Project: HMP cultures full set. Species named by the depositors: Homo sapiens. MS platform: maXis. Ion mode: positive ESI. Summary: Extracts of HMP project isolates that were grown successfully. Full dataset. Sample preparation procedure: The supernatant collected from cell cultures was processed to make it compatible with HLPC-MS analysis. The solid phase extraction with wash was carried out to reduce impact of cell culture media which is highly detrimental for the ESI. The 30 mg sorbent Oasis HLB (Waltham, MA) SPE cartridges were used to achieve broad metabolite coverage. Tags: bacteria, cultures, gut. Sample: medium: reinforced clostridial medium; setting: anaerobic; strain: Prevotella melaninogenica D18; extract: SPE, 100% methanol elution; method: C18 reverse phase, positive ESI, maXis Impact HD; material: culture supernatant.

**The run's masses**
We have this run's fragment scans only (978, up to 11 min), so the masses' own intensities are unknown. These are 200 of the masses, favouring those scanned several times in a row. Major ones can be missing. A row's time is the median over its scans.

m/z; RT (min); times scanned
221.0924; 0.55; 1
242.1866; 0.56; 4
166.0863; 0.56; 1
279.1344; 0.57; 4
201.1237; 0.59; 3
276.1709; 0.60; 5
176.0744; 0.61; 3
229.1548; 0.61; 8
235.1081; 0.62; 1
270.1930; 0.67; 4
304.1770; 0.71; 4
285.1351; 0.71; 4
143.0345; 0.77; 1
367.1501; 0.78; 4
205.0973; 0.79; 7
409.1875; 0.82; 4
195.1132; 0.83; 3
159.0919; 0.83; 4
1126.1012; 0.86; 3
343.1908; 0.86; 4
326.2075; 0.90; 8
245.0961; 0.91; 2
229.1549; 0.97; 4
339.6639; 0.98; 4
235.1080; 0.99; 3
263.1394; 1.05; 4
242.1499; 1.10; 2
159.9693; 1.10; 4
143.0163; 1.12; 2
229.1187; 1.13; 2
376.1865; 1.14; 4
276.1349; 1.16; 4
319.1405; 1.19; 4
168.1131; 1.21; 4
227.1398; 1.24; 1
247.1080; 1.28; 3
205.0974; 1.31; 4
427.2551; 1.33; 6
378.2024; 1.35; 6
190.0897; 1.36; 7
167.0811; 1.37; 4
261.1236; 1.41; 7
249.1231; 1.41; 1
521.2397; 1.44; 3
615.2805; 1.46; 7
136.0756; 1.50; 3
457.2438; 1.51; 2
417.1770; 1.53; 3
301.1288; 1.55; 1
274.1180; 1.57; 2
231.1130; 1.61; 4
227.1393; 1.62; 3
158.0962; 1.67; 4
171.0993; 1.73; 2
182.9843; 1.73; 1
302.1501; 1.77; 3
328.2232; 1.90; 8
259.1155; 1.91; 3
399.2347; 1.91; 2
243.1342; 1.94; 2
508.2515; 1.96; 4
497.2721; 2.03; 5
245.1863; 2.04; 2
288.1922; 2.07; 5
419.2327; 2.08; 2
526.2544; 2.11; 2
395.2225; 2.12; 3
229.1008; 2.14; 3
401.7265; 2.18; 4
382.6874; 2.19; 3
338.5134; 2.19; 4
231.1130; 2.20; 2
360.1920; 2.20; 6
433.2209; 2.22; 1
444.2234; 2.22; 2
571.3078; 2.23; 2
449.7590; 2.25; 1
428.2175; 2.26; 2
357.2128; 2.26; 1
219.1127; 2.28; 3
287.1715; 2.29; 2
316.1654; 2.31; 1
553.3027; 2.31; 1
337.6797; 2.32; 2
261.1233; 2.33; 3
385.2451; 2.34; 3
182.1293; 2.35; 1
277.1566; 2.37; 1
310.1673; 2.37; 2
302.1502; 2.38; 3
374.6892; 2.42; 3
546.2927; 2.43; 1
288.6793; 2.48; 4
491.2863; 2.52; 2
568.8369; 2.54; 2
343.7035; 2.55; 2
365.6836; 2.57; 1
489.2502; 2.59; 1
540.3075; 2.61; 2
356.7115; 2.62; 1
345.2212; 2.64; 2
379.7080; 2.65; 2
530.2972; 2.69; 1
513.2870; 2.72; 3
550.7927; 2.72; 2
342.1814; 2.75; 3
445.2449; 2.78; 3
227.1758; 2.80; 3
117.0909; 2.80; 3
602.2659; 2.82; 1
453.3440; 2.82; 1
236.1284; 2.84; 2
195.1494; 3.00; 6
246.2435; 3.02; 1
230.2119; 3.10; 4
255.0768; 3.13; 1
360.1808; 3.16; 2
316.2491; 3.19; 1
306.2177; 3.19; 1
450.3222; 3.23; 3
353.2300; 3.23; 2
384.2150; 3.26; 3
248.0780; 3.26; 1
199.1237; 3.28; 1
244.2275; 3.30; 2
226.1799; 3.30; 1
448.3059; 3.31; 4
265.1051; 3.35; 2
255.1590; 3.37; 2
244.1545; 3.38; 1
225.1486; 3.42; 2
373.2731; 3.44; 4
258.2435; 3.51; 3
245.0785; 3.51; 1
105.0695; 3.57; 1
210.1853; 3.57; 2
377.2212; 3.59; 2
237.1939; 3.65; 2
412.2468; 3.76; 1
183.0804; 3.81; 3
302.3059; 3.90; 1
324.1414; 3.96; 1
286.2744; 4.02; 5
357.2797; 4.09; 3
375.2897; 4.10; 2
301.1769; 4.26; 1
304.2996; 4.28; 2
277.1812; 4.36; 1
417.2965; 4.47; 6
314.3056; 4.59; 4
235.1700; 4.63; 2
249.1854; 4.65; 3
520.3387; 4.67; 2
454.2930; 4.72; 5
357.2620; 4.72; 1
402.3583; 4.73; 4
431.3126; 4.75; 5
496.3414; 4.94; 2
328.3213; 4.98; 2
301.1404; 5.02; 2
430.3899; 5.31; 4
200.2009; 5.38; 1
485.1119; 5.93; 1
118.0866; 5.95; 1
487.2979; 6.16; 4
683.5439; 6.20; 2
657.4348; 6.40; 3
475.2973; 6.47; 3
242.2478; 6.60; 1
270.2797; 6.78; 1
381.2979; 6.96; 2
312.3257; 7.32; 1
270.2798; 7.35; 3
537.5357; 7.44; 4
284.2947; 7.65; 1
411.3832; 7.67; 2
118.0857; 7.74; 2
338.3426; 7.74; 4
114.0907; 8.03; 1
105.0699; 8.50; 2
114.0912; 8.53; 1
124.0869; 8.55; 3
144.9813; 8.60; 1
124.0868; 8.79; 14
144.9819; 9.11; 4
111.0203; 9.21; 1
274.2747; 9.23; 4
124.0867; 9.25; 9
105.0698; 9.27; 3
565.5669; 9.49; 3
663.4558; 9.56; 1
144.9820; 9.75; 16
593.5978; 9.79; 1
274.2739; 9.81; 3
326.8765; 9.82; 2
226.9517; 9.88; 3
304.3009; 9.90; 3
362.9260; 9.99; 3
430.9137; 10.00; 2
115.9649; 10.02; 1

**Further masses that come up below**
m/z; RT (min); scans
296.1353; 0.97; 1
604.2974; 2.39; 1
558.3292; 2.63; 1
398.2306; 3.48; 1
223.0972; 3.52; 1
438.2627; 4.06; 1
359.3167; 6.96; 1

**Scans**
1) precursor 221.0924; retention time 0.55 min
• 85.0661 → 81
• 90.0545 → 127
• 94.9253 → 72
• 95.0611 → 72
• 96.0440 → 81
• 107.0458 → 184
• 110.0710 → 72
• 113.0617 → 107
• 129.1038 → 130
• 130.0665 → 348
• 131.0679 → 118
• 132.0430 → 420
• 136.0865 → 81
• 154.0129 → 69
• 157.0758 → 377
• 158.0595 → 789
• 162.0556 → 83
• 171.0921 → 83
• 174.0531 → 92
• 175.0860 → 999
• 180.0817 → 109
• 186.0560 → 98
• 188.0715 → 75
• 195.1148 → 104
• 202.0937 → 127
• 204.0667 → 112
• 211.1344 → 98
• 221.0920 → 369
Tentatively Oxindolylalanine, NC(CC1C(=O)Nc2ccccc21)C(=O)O (C11H12N2O3, [M+H]+).
Peak formulas, by exact mass:
  85.0661: C5H9O+
  90.0545: C3H8NO2+
  95.0611: C5H7N2+
  96.0440: C5H6NO+
  107.0458: C2H7N2O3+
  130.0665: C9H8N+
  157.0758: C10H9N2+
  158.0595: C10H8NO+
  162.0556: C9H8NO2+
  175.0860: C10H11N2O+
  186.0560: C11H8NO2+
  204.0667: C11H10NO3+
  221.0920: C11H13N2O3+ (precursor)
Possible structures for C11H12N2O3 [M+H]+ (probability):
  Oxindolylalanine, NC(CC1C(=O)Nc2ccccc21)C(=O)O (56%)
  O=C(O)C1CC2c3ccccc3NOC2N1 (3%)
  none of these (41%)

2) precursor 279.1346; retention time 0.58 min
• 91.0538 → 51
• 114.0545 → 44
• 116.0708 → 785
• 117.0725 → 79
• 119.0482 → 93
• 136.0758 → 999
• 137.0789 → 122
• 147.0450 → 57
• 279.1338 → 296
Level 2: tyrosyl-proline | C14H18N2O4 | [M+H]+ | NC(Cc1ccc(O)cc1)C(=O)N1CCCC1C(=O)O. Compound class: Organic acids and derivatives / Carboxylic acids and derivatives.
Peak formulas, by exact mass:
  91.0538: C7H7+ benzyl/tropylium
  114.0545: C5H8NO2+ (*N1CCCC1C(=O)O)
  116.0708: C5H10NO2+ (*N1CCCC1C(=O)O)
  119.0482: C8H7O+
  136.0758: C8H10NO+ tyrosine immonium
  147.0450: C9H7O2+
  279.1338: C14H19N2O4+ (precursor)

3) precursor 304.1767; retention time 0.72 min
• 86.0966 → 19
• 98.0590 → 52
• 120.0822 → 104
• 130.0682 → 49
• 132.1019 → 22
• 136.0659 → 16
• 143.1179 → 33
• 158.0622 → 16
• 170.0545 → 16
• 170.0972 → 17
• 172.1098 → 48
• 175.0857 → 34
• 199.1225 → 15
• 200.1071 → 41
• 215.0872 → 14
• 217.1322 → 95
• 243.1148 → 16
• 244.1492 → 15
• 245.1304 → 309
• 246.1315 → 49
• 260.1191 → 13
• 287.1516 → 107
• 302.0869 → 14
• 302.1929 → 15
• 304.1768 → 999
[M+H]+ of C15H21N5O2; probably N=C(N)NCCCC1NC(=O)C(Cc2ccccc2)NC1=O or a near isomer. Likely class: Carboxylic acids and derivatives.
Peak formulas, by exact mass:
  86.0966: C5H12N+
  132.1019: C6H14NO2+
  143.1179: C7H15N2O+
  170.0972: C12H12N+
  199.1225: C13H15N2+
  200.1071: C13H14NO+
  243.1148: C14H15N2O2+
  245.1304: C14H17N2O2+
  287.1516: C15H19N4O2+
  304.1768: C15H22N5O2+ (precursor)

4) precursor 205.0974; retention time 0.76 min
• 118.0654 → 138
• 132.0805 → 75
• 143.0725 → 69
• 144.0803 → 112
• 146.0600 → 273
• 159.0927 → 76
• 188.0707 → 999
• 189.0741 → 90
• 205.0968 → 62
Neutral formula C11H12N2O2 ([M+H]+); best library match Tryptophan, SMILES NC(Cc1c[nH]c2ccccc12)C(=O)O. The isomer O=C(O)CNCc1c[nH]c2ccccc12 fits about as well.
Peak formulas, by exact mass:
  118.0654: C8H8N+
  132.0805: C9H10N+
  144.0803: C10H10N+
  146.0600: C9H8NO+
  159.0927: C10H11N2+
  188.0707: C11H10NO2+
  205.0968: C11H13N2O2+ (precursor)

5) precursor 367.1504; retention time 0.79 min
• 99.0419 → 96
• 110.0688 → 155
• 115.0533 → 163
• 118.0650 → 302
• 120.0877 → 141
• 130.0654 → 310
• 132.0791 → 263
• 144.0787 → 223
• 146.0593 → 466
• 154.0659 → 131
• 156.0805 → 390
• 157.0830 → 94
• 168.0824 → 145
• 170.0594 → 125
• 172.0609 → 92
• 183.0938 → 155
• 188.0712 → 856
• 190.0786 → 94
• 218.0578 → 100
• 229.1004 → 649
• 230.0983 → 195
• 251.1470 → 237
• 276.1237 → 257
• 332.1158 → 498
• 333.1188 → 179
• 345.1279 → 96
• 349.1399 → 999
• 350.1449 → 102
[M+H]+ of C17H22N2O7; probably 1-beta-D-Glucopyranosyl-L-tryptophan, NC(Cc1cn(C2OC(CO)C(O)C(O)C2O)c2ccccc12)C(=O)O or a near isomer.
Peak formulas, by exact mass:
  115.0533: C9H7+
  118.0650: C8H8N+
  130.0654: C9H8N+
  146.0593: C9H8NO+
  154.0659: C11H8N+
  156.0805: C11H10N+
  170.0594: C11H8NO+
  172.0609: C7H10NO4+
  188.0712: C11H10NO2+
  276.1237: C15H18NO4+
  332.1158: C17H18NO6+
  349.1399: C17H21N2O6+
Possible structures for C17H22N2O7 [M+H]+ (probability):
  1-beta-D-Glucopyranosyl-L-tryptophan, NC(Cc1cn(C2OC(CO)C(O)C(O)C2O)c2ccccc12)C(=O)O (18%)
  Tryptophan 2-C-mannoside, NC(Cc1c(C2OC(CO)C(O)C(O)C2O)[nH]c2ccccc12)C(=O)O (11%)
  none of these (71%)

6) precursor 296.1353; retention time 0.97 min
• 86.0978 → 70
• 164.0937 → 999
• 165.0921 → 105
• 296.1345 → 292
Tentatively N6,N6-Dimethyladenosine, CN(C)c1ncnc2c1ncn2C1OC(CO)C(O)C1O or a related isomer (C12H17N5O4, [M+H]+). Likely class: Purine nucleosides.
Peak formulas, by exact mass:
  86.0978: C5H12N+
  164.0937: C7H10N5+
  296.1345: C12H18N5O4+ (precursor)

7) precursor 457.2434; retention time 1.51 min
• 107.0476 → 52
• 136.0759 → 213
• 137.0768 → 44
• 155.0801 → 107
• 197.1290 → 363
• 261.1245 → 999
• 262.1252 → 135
Tentatively Mabetailiamide, CC(C)C1NC(=O)C2CCCN2C(=O)C(Cc2ccc(O)cc2)NC(=O)C2CCCN2C1=O or a related isomer (C24H32N4O5, [M+H]+). Likely class: Carboxylic acids and derivatives.
Peak formulas, by exact mass:
  136.0759: C8H10NO+
  197.1290: C10H17N2O2+
  261.1245: C14H17N2O3+

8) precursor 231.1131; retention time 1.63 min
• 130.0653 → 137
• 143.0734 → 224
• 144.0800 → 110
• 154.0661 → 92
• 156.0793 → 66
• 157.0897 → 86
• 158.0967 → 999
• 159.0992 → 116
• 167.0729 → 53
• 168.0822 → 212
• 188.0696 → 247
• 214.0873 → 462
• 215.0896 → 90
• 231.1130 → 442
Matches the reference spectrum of Tetrahydroharman-3-carboxylic acid. Formula C13H14N2O2, ion [M+H]+, structure CC1NC(C(=O)O)Cc2c1[nH]c1ccccc21. A positional isomer or stereoisomer could give the same spectrum.
Peak formulas, by exact mass:
  130.0653: C9H8N+ indolylmethyl (quinolinium)
  143.0734: C10H9N+•
  144.0800: C10H10N+
  154.0661: C11H8N+
  158.0967: C11H12N+
  168.0822: C12H10N+
  188.0696: C11H10NO2+
  214.0873: C13H12NO2+
  231.1130: C13H15N2O2+ (precursor)

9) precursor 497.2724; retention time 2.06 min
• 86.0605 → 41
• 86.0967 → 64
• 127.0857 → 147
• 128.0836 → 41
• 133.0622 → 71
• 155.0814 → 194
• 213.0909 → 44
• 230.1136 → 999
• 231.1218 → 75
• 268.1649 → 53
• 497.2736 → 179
Tentatively CCC(C)C(NC(=O)C1CCCN1C(=O)CN)C(=O)N1CCCC1C(=O)NC(CC(N)=O)C(=O)O or a related isomer (C22H36N6O7, [M+H]+). Likely class: Polypeptides.
Peak formulas, by exact mass:
  86.0605: C4H8NO+
  86.0967: C5H12N+
  133.0622: C4H9N2O3+
  155.0814: C7H11N2O2+
  213.0909: C14H13O2+
  230.1136: C9H16N3O4+
  268.1649: C13H22N3O3+
  497.2736: C22H37N6O7+ (precursor)

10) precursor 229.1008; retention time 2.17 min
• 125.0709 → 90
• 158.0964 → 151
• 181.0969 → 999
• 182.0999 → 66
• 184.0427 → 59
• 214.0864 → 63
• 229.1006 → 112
Tentatively cyclo(methionylpropyl), CSCCC1NC(=O)C2CCCN2C1=O or a related isomer (C10H16N2O2S, [M+H]+). Likely class: Carboxylic acids and derivatives.
Peak formulas, by exact mass:
  125.0709: C6H9N2O+
  181.0969: C9H13N2O2+
  184.0427: C8H10NO2S+
  229.1006: C10H17N2O2S+ (precursor)

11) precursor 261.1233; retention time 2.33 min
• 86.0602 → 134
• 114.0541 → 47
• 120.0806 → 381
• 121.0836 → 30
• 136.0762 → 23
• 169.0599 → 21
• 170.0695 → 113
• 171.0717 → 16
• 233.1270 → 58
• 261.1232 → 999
[M+H]+ of C14H16N2O3. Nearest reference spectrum cyclo(Phe-4-Hyp), O=C1NC(Cc2ccccc2)C(=O)N2CC(O)CC12; the fit is partial, so an isomer is as likely.
Peak formulas, by exact mass:
  114.0541: C5H8NO2+
  120.0806: C8H10N+
  170.0695: C7H10N2O3+•
  233.1270: C13H17N2O2+
  261.1232: C14H17N2O3+ (precursor)

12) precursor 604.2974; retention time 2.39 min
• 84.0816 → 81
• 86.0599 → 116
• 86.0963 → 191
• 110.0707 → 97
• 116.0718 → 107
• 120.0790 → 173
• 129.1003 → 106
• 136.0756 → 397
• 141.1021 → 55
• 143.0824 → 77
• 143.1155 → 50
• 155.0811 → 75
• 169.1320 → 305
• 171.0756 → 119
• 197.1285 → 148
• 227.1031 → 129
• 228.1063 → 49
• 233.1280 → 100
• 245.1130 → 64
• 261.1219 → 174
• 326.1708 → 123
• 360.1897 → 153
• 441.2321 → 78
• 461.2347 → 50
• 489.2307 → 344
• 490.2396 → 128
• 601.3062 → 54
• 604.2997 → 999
Tentatively beta-casochemotide-1, CC(C)C(NC(=O)C1CCCN1C(=O)C(N)Cc1ccc(O)cc1)C(=O)NC(CCC(=O)O)C(=O)N1CCCC1C(=O)O or a related isomer (C29H41N5O9, [M+H]+). Likely class: Polypeptides.
Peak formulas, by exact mass:
  84.0816: C5H10N+
  86.0599: C4H8NO+
  86.0963: C5H12N+
  110.0707: C5H8N3+
  116.0718: C5H10NO2+
  136.0756: C8H10NO+
  141.1021: C7H13N2O+
  143.0824: C6H11N2O2+
  155.0811: C7H11N2O2+
  197.1285: C10H17N2O2+
  227.1031: C10H15N2O4+
  233.1280: C13H17N2O2+
  245.1130: C10H17N2O5+
  326.1708: C15H24N3O5+
  490.2396: C24H34N4O7+•
  604.2997: C29H42N5O9+ (precursor)

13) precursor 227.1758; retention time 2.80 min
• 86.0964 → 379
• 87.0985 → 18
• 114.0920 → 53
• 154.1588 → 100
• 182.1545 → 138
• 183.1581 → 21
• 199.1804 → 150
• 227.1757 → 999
Tentatively Cyclo(L-leucyl-leucyl), CC(C)CC1NC(=O)C(CC(C)C)NC1=O or a related isomer (C12H22N2O2, [M+H]+). Likely class: Carboxylic acids and derivatives.
Peak formulas, by exact mass:
  86.0964: C5H12N+
  114.0920: C6H12NO+
  154.1588: C10H20N+
  182.1545: C11H20NO+
  199.1804: C11H23N2O+
  227.1757: C12H23N2O2+ (precursor)

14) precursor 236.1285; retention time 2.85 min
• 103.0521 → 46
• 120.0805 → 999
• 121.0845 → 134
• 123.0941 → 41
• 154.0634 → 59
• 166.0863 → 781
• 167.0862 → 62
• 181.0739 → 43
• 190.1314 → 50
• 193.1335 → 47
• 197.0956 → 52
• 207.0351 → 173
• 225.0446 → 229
Tentatively Phe-C4:0, CCCC(=O)NC(Cc1ccccc1)C(=O)O or a related isomer (C13H17NO3, [M+H]+). Likely class: Carboxylic acids and derivatives.
Peak formulas, by exact mass:
  120.0805: C8H10N+
  166.0863: C9H12NO2+
Possible structures for C13H17NO3 [M+H]+ (probability):
  Phe-C4:0, CCCC(=O)NC(Cc1ccccc1)C(=O)O (43%)
  2-(2-methylpropanoylamino)-3-phenylpropanoic acid, CC(C)C(=O)NC(Cc1ccccc1)C(=O)O (8%)
  none of these (49%)

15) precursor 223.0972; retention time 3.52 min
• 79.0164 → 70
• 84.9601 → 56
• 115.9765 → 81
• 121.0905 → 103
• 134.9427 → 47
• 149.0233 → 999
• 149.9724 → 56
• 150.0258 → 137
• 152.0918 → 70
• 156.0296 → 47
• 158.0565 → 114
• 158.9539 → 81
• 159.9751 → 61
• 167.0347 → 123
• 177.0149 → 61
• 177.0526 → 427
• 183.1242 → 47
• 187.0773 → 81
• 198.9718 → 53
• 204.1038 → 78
Likely Diethyl phthalate, CCOC(=O)c1ccccc1C(=O)OCC (C12H14O4, [M+H]+). A better scan would help confirm this.
Peak formulas, by exact mass:
  149.0233: C8H5O3+
  167.0347: C8H7O4+
Possible structures for C12H14O4 [M+H]+ (probability):
  Diethyl phthalate, CCOC(=O)c1ccccc1C(=O)OCC (78%)
  none of these (22%)

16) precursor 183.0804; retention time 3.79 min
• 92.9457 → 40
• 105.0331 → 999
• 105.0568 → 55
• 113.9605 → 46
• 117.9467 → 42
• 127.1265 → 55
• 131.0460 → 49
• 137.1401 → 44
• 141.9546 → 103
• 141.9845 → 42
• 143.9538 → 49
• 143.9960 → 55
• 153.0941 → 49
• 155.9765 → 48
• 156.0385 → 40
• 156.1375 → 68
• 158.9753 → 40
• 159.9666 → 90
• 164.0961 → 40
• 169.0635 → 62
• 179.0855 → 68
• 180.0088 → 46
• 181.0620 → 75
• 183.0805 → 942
Tentatively Benzophenone, O=C(c1ccccc1)c1ccccc1 (C13H10O, [M+H]+).
Peak formulas, by exact mass:
  105.0331: C7H5O+
  183.0805: C13H11O+ (precursor)
Possible structures for C13H10O [M+H]+ (probability):
  Benzophenone, O=C(c1ccccc1)c1ccccc1 (57%)
  Atractylodin, CC=CC#CC#CC=Cc1ccco1 (11%)
  none of these (32%)

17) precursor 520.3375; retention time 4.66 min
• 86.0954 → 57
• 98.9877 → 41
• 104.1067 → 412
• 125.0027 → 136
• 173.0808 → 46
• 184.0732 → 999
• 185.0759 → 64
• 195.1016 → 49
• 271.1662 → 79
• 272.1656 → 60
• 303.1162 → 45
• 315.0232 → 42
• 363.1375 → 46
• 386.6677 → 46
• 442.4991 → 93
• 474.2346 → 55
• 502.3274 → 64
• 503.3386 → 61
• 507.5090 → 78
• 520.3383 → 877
Lipid: LPC 18:2 (C26H50NO7P, [M+H]+). Double-bond position and branching are not determined.
Peak formulas, by exact mass:
  86.0954: C5H12N+
  104.1067: C5H14NO+
  173.0808: C8H13O4+
  184.0732: C5H15NO4P+
  195.1016: C11H15O3+
  271.1662: C11H28O5P+
  272.1656: C17H22NO2+
  502.3274: C26H49NO6P+
  520.3383: C26H51NO7P+ (precursor)

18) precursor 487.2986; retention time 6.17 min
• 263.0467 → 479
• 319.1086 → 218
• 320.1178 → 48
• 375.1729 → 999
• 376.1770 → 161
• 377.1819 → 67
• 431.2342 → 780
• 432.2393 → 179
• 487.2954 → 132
Tentatively CC(C)(C)c1cc2c(c(C(C)(C)C)c1)OP(=O)(O)Oc1c(cc(C(C)(C)C)cc1C(C)(C)C)C2 (C29H43O4P, [M+H]+). Likely class: Organic phosphoric acids and derivatives.
Peak formulas, by exact mass:
  263.0467: C13H12O4P+
  319.1086: C17H20O4P+
  375.1729: C21H28O4P+
  431.2342: C25H36O4P+
  487.2954: C29H44O4P+ (precursor)
Possible structures for C29H43O4P [M+H]+ (probability):
  CC(C)(C)c1cc2c(c(C(C)(C)C)c1)OP(=O)(O)Oc1c(cc(C(C)(C)C)cc1C(C)(C)C)C2 (55%)
  COP1(=O)Oc2c(cc(C(C)(C)C)cc2C(C)(C)C)-c2cc(C(C)(C)C)cc(C(C)(C)C)c2O1 (3%)
  CC(C)(C)c1cc(C(C)(C)C)c2cc1Cc1cc(c(C(C)(C)C)cc1C(C)(C)C)OP(=O)(O)O2 (3%)
  none of these (39%)

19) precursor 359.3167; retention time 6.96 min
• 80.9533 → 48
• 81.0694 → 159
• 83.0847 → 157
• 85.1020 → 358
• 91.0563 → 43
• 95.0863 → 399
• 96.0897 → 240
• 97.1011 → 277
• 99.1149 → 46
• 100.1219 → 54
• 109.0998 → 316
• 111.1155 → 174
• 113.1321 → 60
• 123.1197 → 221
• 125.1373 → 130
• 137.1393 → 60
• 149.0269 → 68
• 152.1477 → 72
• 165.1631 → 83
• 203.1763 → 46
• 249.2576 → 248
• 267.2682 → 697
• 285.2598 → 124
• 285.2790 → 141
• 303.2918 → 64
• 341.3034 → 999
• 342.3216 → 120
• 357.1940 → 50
Likely the lipid MG 18:0 (C21H42O4, [M+H]+).
Peak formulas, by exact mass:
  81.0694: C6H9+
  83.0847: C6H11+
  85.1020: C6H13+
  95.0863: C7H11+
  97.1011: C7H13+
  113.1321: C8H17+
  165.1631: C12H21+
  249.2576: C18H33+
  267.2682: C18H35O+
  285.2790: C18H37O2+
  303.2918: C18H39O3+
  341.3034: C21H41O3+

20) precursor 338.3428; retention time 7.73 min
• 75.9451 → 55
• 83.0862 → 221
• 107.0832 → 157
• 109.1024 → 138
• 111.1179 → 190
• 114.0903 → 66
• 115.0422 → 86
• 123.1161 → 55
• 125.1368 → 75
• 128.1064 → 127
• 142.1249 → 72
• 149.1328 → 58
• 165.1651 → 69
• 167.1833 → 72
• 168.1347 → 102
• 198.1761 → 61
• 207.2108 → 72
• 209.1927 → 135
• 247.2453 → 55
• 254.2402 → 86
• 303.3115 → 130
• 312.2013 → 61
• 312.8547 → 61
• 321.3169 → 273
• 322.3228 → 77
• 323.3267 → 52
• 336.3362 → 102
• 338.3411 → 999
Likely the lipid FA 22:1 amide (C22H43NO, [M+H]+).

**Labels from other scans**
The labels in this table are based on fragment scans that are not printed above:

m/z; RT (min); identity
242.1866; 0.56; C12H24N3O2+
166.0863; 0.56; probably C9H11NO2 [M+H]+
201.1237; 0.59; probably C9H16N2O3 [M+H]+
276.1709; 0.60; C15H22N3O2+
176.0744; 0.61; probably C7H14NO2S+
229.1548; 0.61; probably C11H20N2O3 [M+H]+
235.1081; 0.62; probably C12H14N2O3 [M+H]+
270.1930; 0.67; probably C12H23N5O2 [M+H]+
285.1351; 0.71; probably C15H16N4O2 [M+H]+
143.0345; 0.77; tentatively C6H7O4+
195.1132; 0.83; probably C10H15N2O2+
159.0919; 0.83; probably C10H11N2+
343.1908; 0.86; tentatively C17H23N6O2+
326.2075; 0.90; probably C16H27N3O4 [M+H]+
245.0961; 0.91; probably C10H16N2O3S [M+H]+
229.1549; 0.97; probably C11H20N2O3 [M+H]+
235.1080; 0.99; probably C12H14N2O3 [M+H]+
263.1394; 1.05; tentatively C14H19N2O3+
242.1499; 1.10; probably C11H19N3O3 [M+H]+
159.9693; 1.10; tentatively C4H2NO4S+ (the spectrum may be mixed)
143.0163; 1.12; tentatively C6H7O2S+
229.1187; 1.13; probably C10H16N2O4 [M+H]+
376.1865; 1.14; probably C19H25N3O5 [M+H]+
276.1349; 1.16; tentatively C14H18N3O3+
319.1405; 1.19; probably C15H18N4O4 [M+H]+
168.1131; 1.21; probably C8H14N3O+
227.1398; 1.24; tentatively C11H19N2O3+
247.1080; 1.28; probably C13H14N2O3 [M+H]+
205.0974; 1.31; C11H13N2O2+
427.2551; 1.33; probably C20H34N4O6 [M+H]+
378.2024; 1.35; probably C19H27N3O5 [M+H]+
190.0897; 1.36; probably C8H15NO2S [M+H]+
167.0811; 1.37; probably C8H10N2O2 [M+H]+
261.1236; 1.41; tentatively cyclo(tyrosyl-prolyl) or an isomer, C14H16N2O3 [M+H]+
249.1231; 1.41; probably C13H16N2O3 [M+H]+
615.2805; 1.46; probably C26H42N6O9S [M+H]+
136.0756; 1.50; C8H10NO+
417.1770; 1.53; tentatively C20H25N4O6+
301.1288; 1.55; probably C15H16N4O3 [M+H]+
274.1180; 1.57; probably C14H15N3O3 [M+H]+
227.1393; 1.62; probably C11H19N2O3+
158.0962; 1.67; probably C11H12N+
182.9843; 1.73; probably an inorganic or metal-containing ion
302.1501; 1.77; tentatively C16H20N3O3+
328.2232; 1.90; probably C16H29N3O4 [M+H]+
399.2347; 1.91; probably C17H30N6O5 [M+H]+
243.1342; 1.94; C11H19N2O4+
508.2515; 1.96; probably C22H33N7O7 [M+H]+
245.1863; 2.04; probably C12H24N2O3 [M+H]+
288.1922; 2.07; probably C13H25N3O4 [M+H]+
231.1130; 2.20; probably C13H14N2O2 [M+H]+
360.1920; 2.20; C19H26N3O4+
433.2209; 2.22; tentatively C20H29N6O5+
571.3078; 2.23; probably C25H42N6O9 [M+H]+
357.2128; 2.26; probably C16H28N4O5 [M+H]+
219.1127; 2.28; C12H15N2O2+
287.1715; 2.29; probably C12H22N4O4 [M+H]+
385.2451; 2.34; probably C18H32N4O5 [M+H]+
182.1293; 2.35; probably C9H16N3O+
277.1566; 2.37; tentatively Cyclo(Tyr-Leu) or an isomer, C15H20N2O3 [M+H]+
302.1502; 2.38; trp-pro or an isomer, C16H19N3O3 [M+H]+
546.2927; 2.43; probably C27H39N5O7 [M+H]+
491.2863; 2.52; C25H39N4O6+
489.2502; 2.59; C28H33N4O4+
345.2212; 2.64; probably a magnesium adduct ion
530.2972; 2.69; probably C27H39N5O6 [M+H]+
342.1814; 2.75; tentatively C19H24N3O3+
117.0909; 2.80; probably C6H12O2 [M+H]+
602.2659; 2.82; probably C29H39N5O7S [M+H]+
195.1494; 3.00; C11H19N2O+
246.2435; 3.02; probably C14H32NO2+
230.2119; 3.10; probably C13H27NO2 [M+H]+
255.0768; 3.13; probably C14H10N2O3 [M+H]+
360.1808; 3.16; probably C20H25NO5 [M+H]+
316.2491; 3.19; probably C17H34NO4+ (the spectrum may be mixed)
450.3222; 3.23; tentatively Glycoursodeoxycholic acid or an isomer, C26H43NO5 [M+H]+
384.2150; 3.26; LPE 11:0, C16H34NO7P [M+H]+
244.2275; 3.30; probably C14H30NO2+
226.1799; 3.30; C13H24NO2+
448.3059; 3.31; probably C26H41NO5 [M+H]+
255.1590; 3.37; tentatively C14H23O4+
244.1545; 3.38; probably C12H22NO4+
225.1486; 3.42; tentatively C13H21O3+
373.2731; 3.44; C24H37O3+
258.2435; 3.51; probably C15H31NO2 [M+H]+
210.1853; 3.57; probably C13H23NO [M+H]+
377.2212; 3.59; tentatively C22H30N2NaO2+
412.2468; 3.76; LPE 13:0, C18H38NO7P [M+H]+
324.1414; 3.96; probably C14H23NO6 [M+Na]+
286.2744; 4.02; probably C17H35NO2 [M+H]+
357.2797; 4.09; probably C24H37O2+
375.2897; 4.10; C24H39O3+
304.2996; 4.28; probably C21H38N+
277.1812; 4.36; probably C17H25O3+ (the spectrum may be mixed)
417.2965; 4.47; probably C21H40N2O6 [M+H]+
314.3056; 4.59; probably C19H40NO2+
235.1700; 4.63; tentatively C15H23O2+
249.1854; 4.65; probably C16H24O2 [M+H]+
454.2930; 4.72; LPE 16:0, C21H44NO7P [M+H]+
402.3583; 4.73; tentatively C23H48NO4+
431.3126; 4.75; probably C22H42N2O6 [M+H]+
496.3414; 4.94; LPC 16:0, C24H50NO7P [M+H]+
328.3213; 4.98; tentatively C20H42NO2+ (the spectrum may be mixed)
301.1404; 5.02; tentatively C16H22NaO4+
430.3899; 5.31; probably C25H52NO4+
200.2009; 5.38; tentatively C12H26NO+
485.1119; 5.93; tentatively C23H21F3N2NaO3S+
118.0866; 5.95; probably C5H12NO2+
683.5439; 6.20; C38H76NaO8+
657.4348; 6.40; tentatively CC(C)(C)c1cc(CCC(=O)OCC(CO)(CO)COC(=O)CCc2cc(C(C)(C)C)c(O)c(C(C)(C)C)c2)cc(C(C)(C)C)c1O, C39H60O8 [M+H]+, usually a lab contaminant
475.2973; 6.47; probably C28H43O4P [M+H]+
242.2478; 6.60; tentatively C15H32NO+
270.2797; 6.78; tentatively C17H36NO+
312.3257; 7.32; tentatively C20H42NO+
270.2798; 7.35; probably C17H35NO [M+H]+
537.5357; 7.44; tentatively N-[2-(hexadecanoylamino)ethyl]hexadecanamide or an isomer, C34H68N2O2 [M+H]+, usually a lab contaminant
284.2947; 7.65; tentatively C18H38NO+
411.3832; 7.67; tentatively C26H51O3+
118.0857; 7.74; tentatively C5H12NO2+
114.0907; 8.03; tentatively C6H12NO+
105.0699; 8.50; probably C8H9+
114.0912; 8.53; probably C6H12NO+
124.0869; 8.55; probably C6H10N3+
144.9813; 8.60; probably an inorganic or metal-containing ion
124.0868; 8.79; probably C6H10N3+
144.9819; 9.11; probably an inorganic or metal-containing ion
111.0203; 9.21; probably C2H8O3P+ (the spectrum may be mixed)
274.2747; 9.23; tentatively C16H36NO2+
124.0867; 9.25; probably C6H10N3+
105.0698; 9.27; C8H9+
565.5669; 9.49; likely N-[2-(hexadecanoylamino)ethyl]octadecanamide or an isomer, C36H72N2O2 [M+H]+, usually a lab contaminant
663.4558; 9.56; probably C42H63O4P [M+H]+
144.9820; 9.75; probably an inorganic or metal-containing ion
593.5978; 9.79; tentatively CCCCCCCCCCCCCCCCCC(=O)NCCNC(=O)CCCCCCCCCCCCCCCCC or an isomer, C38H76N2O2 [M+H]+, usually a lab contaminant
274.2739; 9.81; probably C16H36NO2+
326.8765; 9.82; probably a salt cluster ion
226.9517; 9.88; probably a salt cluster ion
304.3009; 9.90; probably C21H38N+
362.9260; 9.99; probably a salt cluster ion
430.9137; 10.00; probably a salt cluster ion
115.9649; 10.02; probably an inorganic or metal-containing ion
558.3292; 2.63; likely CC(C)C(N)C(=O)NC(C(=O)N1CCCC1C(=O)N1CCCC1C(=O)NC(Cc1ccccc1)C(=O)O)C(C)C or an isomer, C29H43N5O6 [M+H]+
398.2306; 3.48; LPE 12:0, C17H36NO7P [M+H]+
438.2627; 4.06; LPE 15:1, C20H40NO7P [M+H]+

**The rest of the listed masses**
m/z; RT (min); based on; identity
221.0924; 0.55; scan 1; tentatively Oxindolylalanine, C11H12N2O3 [M+H]+
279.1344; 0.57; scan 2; putatively tyrosyl-proline, C14H18N2O4 [M+H]+
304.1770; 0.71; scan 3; likely N=C(N)NCCCC1NC(=O)C(Cc2ccccc2)NC1=O or an isomer, C15H21N5O2 [M+H]+
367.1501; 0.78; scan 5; likely 1-beta-D-Glucopyranosyl-L-tryptophan or an isomer, C17H22N2O7 [M+H]+
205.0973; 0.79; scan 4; putatively Tryptophan or an isomer, C11H12N2O2 [M+H]+
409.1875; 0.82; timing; probably [2M+H]+ of the molecule that gives 205.0973 (putatively Tryptophan or an isomer)
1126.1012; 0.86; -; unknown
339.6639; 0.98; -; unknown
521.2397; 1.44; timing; probably [2M+H]+ of the molecule that gives 261.1236 (tentatively cyclo(tyrosyl-prolyl) or an isomer)
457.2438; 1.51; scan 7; tentatively Mabetailiamide or an isomer, C24H32N4O5 [M+H]+
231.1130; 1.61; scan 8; putatively Tetrahydroharman-3-carboxylic acid, C13H14N2O2 [M+H]+
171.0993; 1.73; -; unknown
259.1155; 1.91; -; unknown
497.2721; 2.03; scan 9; tentatively CCC(C)C(NC(=O)C1CCCN1C(=O)CN)C(=O)N1CCCC1C(=O)NC(CC(N)=O)C(=O)O or an isomer, C22H36N6O7 [M+H]+
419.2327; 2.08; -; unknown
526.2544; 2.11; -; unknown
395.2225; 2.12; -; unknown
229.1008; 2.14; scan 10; tentatively cyclo(methionylpropyl) or an isomer, C10H16N2O2S [M+H]+
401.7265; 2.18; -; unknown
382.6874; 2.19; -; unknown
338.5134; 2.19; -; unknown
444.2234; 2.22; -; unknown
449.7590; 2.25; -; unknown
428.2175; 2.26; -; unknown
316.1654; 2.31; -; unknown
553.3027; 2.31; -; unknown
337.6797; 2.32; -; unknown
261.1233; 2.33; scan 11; tentatively cyclo(Phe-4-Hyp) or an isomer, C14H16N2O3 [M+H]+
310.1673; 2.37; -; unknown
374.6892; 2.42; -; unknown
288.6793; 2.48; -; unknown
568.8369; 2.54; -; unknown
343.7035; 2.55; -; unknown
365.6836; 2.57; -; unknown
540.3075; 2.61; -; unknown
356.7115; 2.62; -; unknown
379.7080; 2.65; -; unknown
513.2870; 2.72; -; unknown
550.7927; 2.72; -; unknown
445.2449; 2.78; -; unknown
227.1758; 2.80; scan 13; tentatively Cyclo(L-leucyl-leucyl) or an isomer, C12H22N2O2 [M+H]+
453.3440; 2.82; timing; probably [2M+H]+ of the molecule that gives 227.1758 (tentatively Cyclo(L-leucyl-leucyl) or an isomer)
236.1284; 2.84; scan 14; tentatively Phe-C4:0 or an isomer, C13H17NO3 [M+H]+
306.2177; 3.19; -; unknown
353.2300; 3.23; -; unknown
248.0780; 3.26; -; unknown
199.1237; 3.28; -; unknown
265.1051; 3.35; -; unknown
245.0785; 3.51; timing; probably [M+Na]+ of the molecule that gives 223.0972 (likely Diethyl phthalate), usually a lab contaminant
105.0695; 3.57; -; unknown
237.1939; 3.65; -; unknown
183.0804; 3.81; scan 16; tentatively Benzophenone, C13H10O [M+H]+, usually a lab contaminant
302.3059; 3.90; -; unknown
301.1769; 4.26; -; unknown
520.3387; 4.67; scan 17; LPC 18:2, C26H50NO7P [M+H]+
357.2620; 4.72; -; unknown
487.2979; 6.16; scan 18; tentatively CC(C)(C)c1cc2c(c(C(C)(C)C)c1)OP(=O)(O)Oc1c(cc(C(C)(C)C)cc1C(C)(C)C)C2, C29H43O4P [M+H]+, usually a lab contaminant
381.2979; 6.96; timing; probably [M+Na]+ of the molecule that gives 359.3167 (likely MG 18:0)
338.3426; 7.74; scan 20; likely FA 22:1 amide, C22H43NO [M+H]+, usually a lab contaminant
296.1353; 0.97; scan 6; tentatively N6,N6-Dimethyladenosine or an isomer, C12H17N5O4 [M+H]+
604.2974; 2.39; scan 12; tentatively beta-casochemotide-1 or an isomer, C29H41N5O9 [M+H]+
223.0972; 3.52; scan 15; likely Diethyl phthalate, C12H14O4 [M+H]+, usually a lab contaminant
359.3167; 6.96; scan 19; likely MG 18:0, C21H42O4 [M+H]+

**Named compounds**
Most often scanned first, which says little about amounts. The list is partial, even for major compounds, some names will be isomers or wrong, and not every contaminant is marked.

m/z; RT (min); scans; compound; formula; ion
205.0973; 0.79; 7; putatively Tryptophan or an isomer; C11H12N2O2; [M+H]+
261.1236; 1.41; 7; tentatively cyclo(tyrosyl-prolyl) or an isomer; C14H16N2O3; [M+H]+
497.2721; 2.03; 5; tentatively CCC(C)C(NC(=O)C1CCCN1C(=O)CN)C(=O)N1CCCC1C(=O)NC(CC(N)=O)C(=O)O or an isomer; C22H36N6O7; [M+H]+
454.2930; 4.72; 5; LPE 16:0; C21H44NO7P; [M+H]+
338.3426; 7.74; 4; likely FA 22:1 amide, usually a lab contaminant; C22H43NO; [M+H]+
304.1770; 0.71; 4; likely N=C(N)NCCCC1NC(=O)C(Cc2ccccc2)NC1=O or an isomer; C15H21N5O2; [M+H]+
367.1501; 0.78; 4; likely 1-beta-D-Glucopyranosyl-L-tryptophan or an isomer; C17H22N2O7; [M+H]+
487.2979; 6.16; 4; tentatively CC(C)(C)c1cc2c(c(C(C)(C)C)c1)OP(=O)(O)Oc1c(cc(C(C)(C)C)cc1C(C)(C)C)C2, usually a lab contaminant; C29H43O4P; [M+H]+
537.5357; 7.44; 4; tentatively N-[2-(hexadecanoylamino)ethyl]hexadecanamide or an isomer, usually a lab contaminant; C34H68N2O2; [M+H]+
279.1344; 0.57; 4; putatively tyrosyl-proline; C14H18N2O4; [M+H]+
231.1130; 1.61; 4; putatively Tetrahydroharman-3-carboxylic acid; C13H14N2O2; [M+H]+
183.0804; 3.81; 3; tentatively Benzophenone, usually a lab contaminant; C13H10O; [M+H]+
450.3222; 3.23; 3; tentatively Glycoursodeoxycholic acid or an isomer; C26H43NO5; [M+H]+
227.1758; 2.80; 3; tentatively Cyclo(L-leucyl-leucyl) or an isomer; C12H22N2O2; [M+H]+
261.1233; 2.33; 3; tentatively cyclo(Phe-4-Hyp) or an isomer; C14H16N2O3; [M+H]+
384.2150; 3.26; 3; LPE 11:0; C16H34NO7P; [M+H]+
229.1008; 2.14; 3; tentatively cyclo(methionylpropyl) or an isomer; C10H16N2O2S; [M+H]+
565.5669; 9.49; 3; likely N-[2-(hexadecanoylamino)ethyl]octadecanamide or an isomer, usually a lab contaminant; C36H72N2O2; [M+H]+
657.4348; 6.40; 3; tentatively CC(C)(C)c1cc(CCC(=O)OCC(CO)(CO)COC(=O)CCc2cc(C(C)(C)C)c(O)c(C(C)(C)C)c2)cc(C(C)(C)C)c1O, usually a lab contaminant; C39H60O8; [M+H]+
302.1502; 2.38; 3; trp-pro or an isomer; C16H19N3O3; [M+H]+
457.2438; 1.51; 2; tentatively Mabetailiamide or an isomer; C24H32N4O5; [M+H]+
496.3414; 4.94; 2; LPC 16:0; C24H50NO7P; [M+H]+
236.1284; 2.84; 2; tentatively Phe-C4:0 or an isomer; C13H17NO3; [M+H]+
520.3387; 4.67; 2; LPC 18:2; C26H50NO7P; [M+H]+
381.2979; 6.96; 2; likely MG 18:0; C21H42O4; probably [M+Na]+
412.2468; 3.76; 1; LPE 13:0; C18H38NO7P; [M+H]+
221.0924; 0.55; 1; tentatively Oxindolylalanine; C11H12N2O3; [M+H]+
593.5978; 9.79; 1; tentatively CCCCCCCCCCCCCCCCCC(=O)NCCNC(=O)CCCCCCCCCCCCCCCCC or an isomer, usually a lab contaminant; C38H76N2O2; [M+H]+
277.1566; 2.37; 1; tentatively Cyclo(Tyr-Leu) or an isomer; C15H20N2O3; [M+H]+
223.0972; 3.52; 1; likely Diethyl phthalate, usually a lab contaminant; C12H14O4; [M+H]+
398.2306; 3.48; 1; LPE 12:0; C17H36NO7P; [M+H]+
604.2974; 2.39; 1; tentatively beta-casochemotide-1 or an isomer; C29H41N5O9; [M+H]+
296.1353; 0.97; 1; tentatively N6,N6-Dimethyladenosine or an isomer; C12H17N5O4; [M+H]+
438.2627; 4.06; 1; LPE 15:1; C20H40NO7P; [M+H]+
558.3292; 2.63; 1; likely CC(C)C(N)C(=O)NC(C(=O)N1CCCC1C(=O)N1CCCC1C(=O)NC(Cc1ccccc1)C(=O)O)C(C)C or an isomer; C29H43N5O6; [M+H]+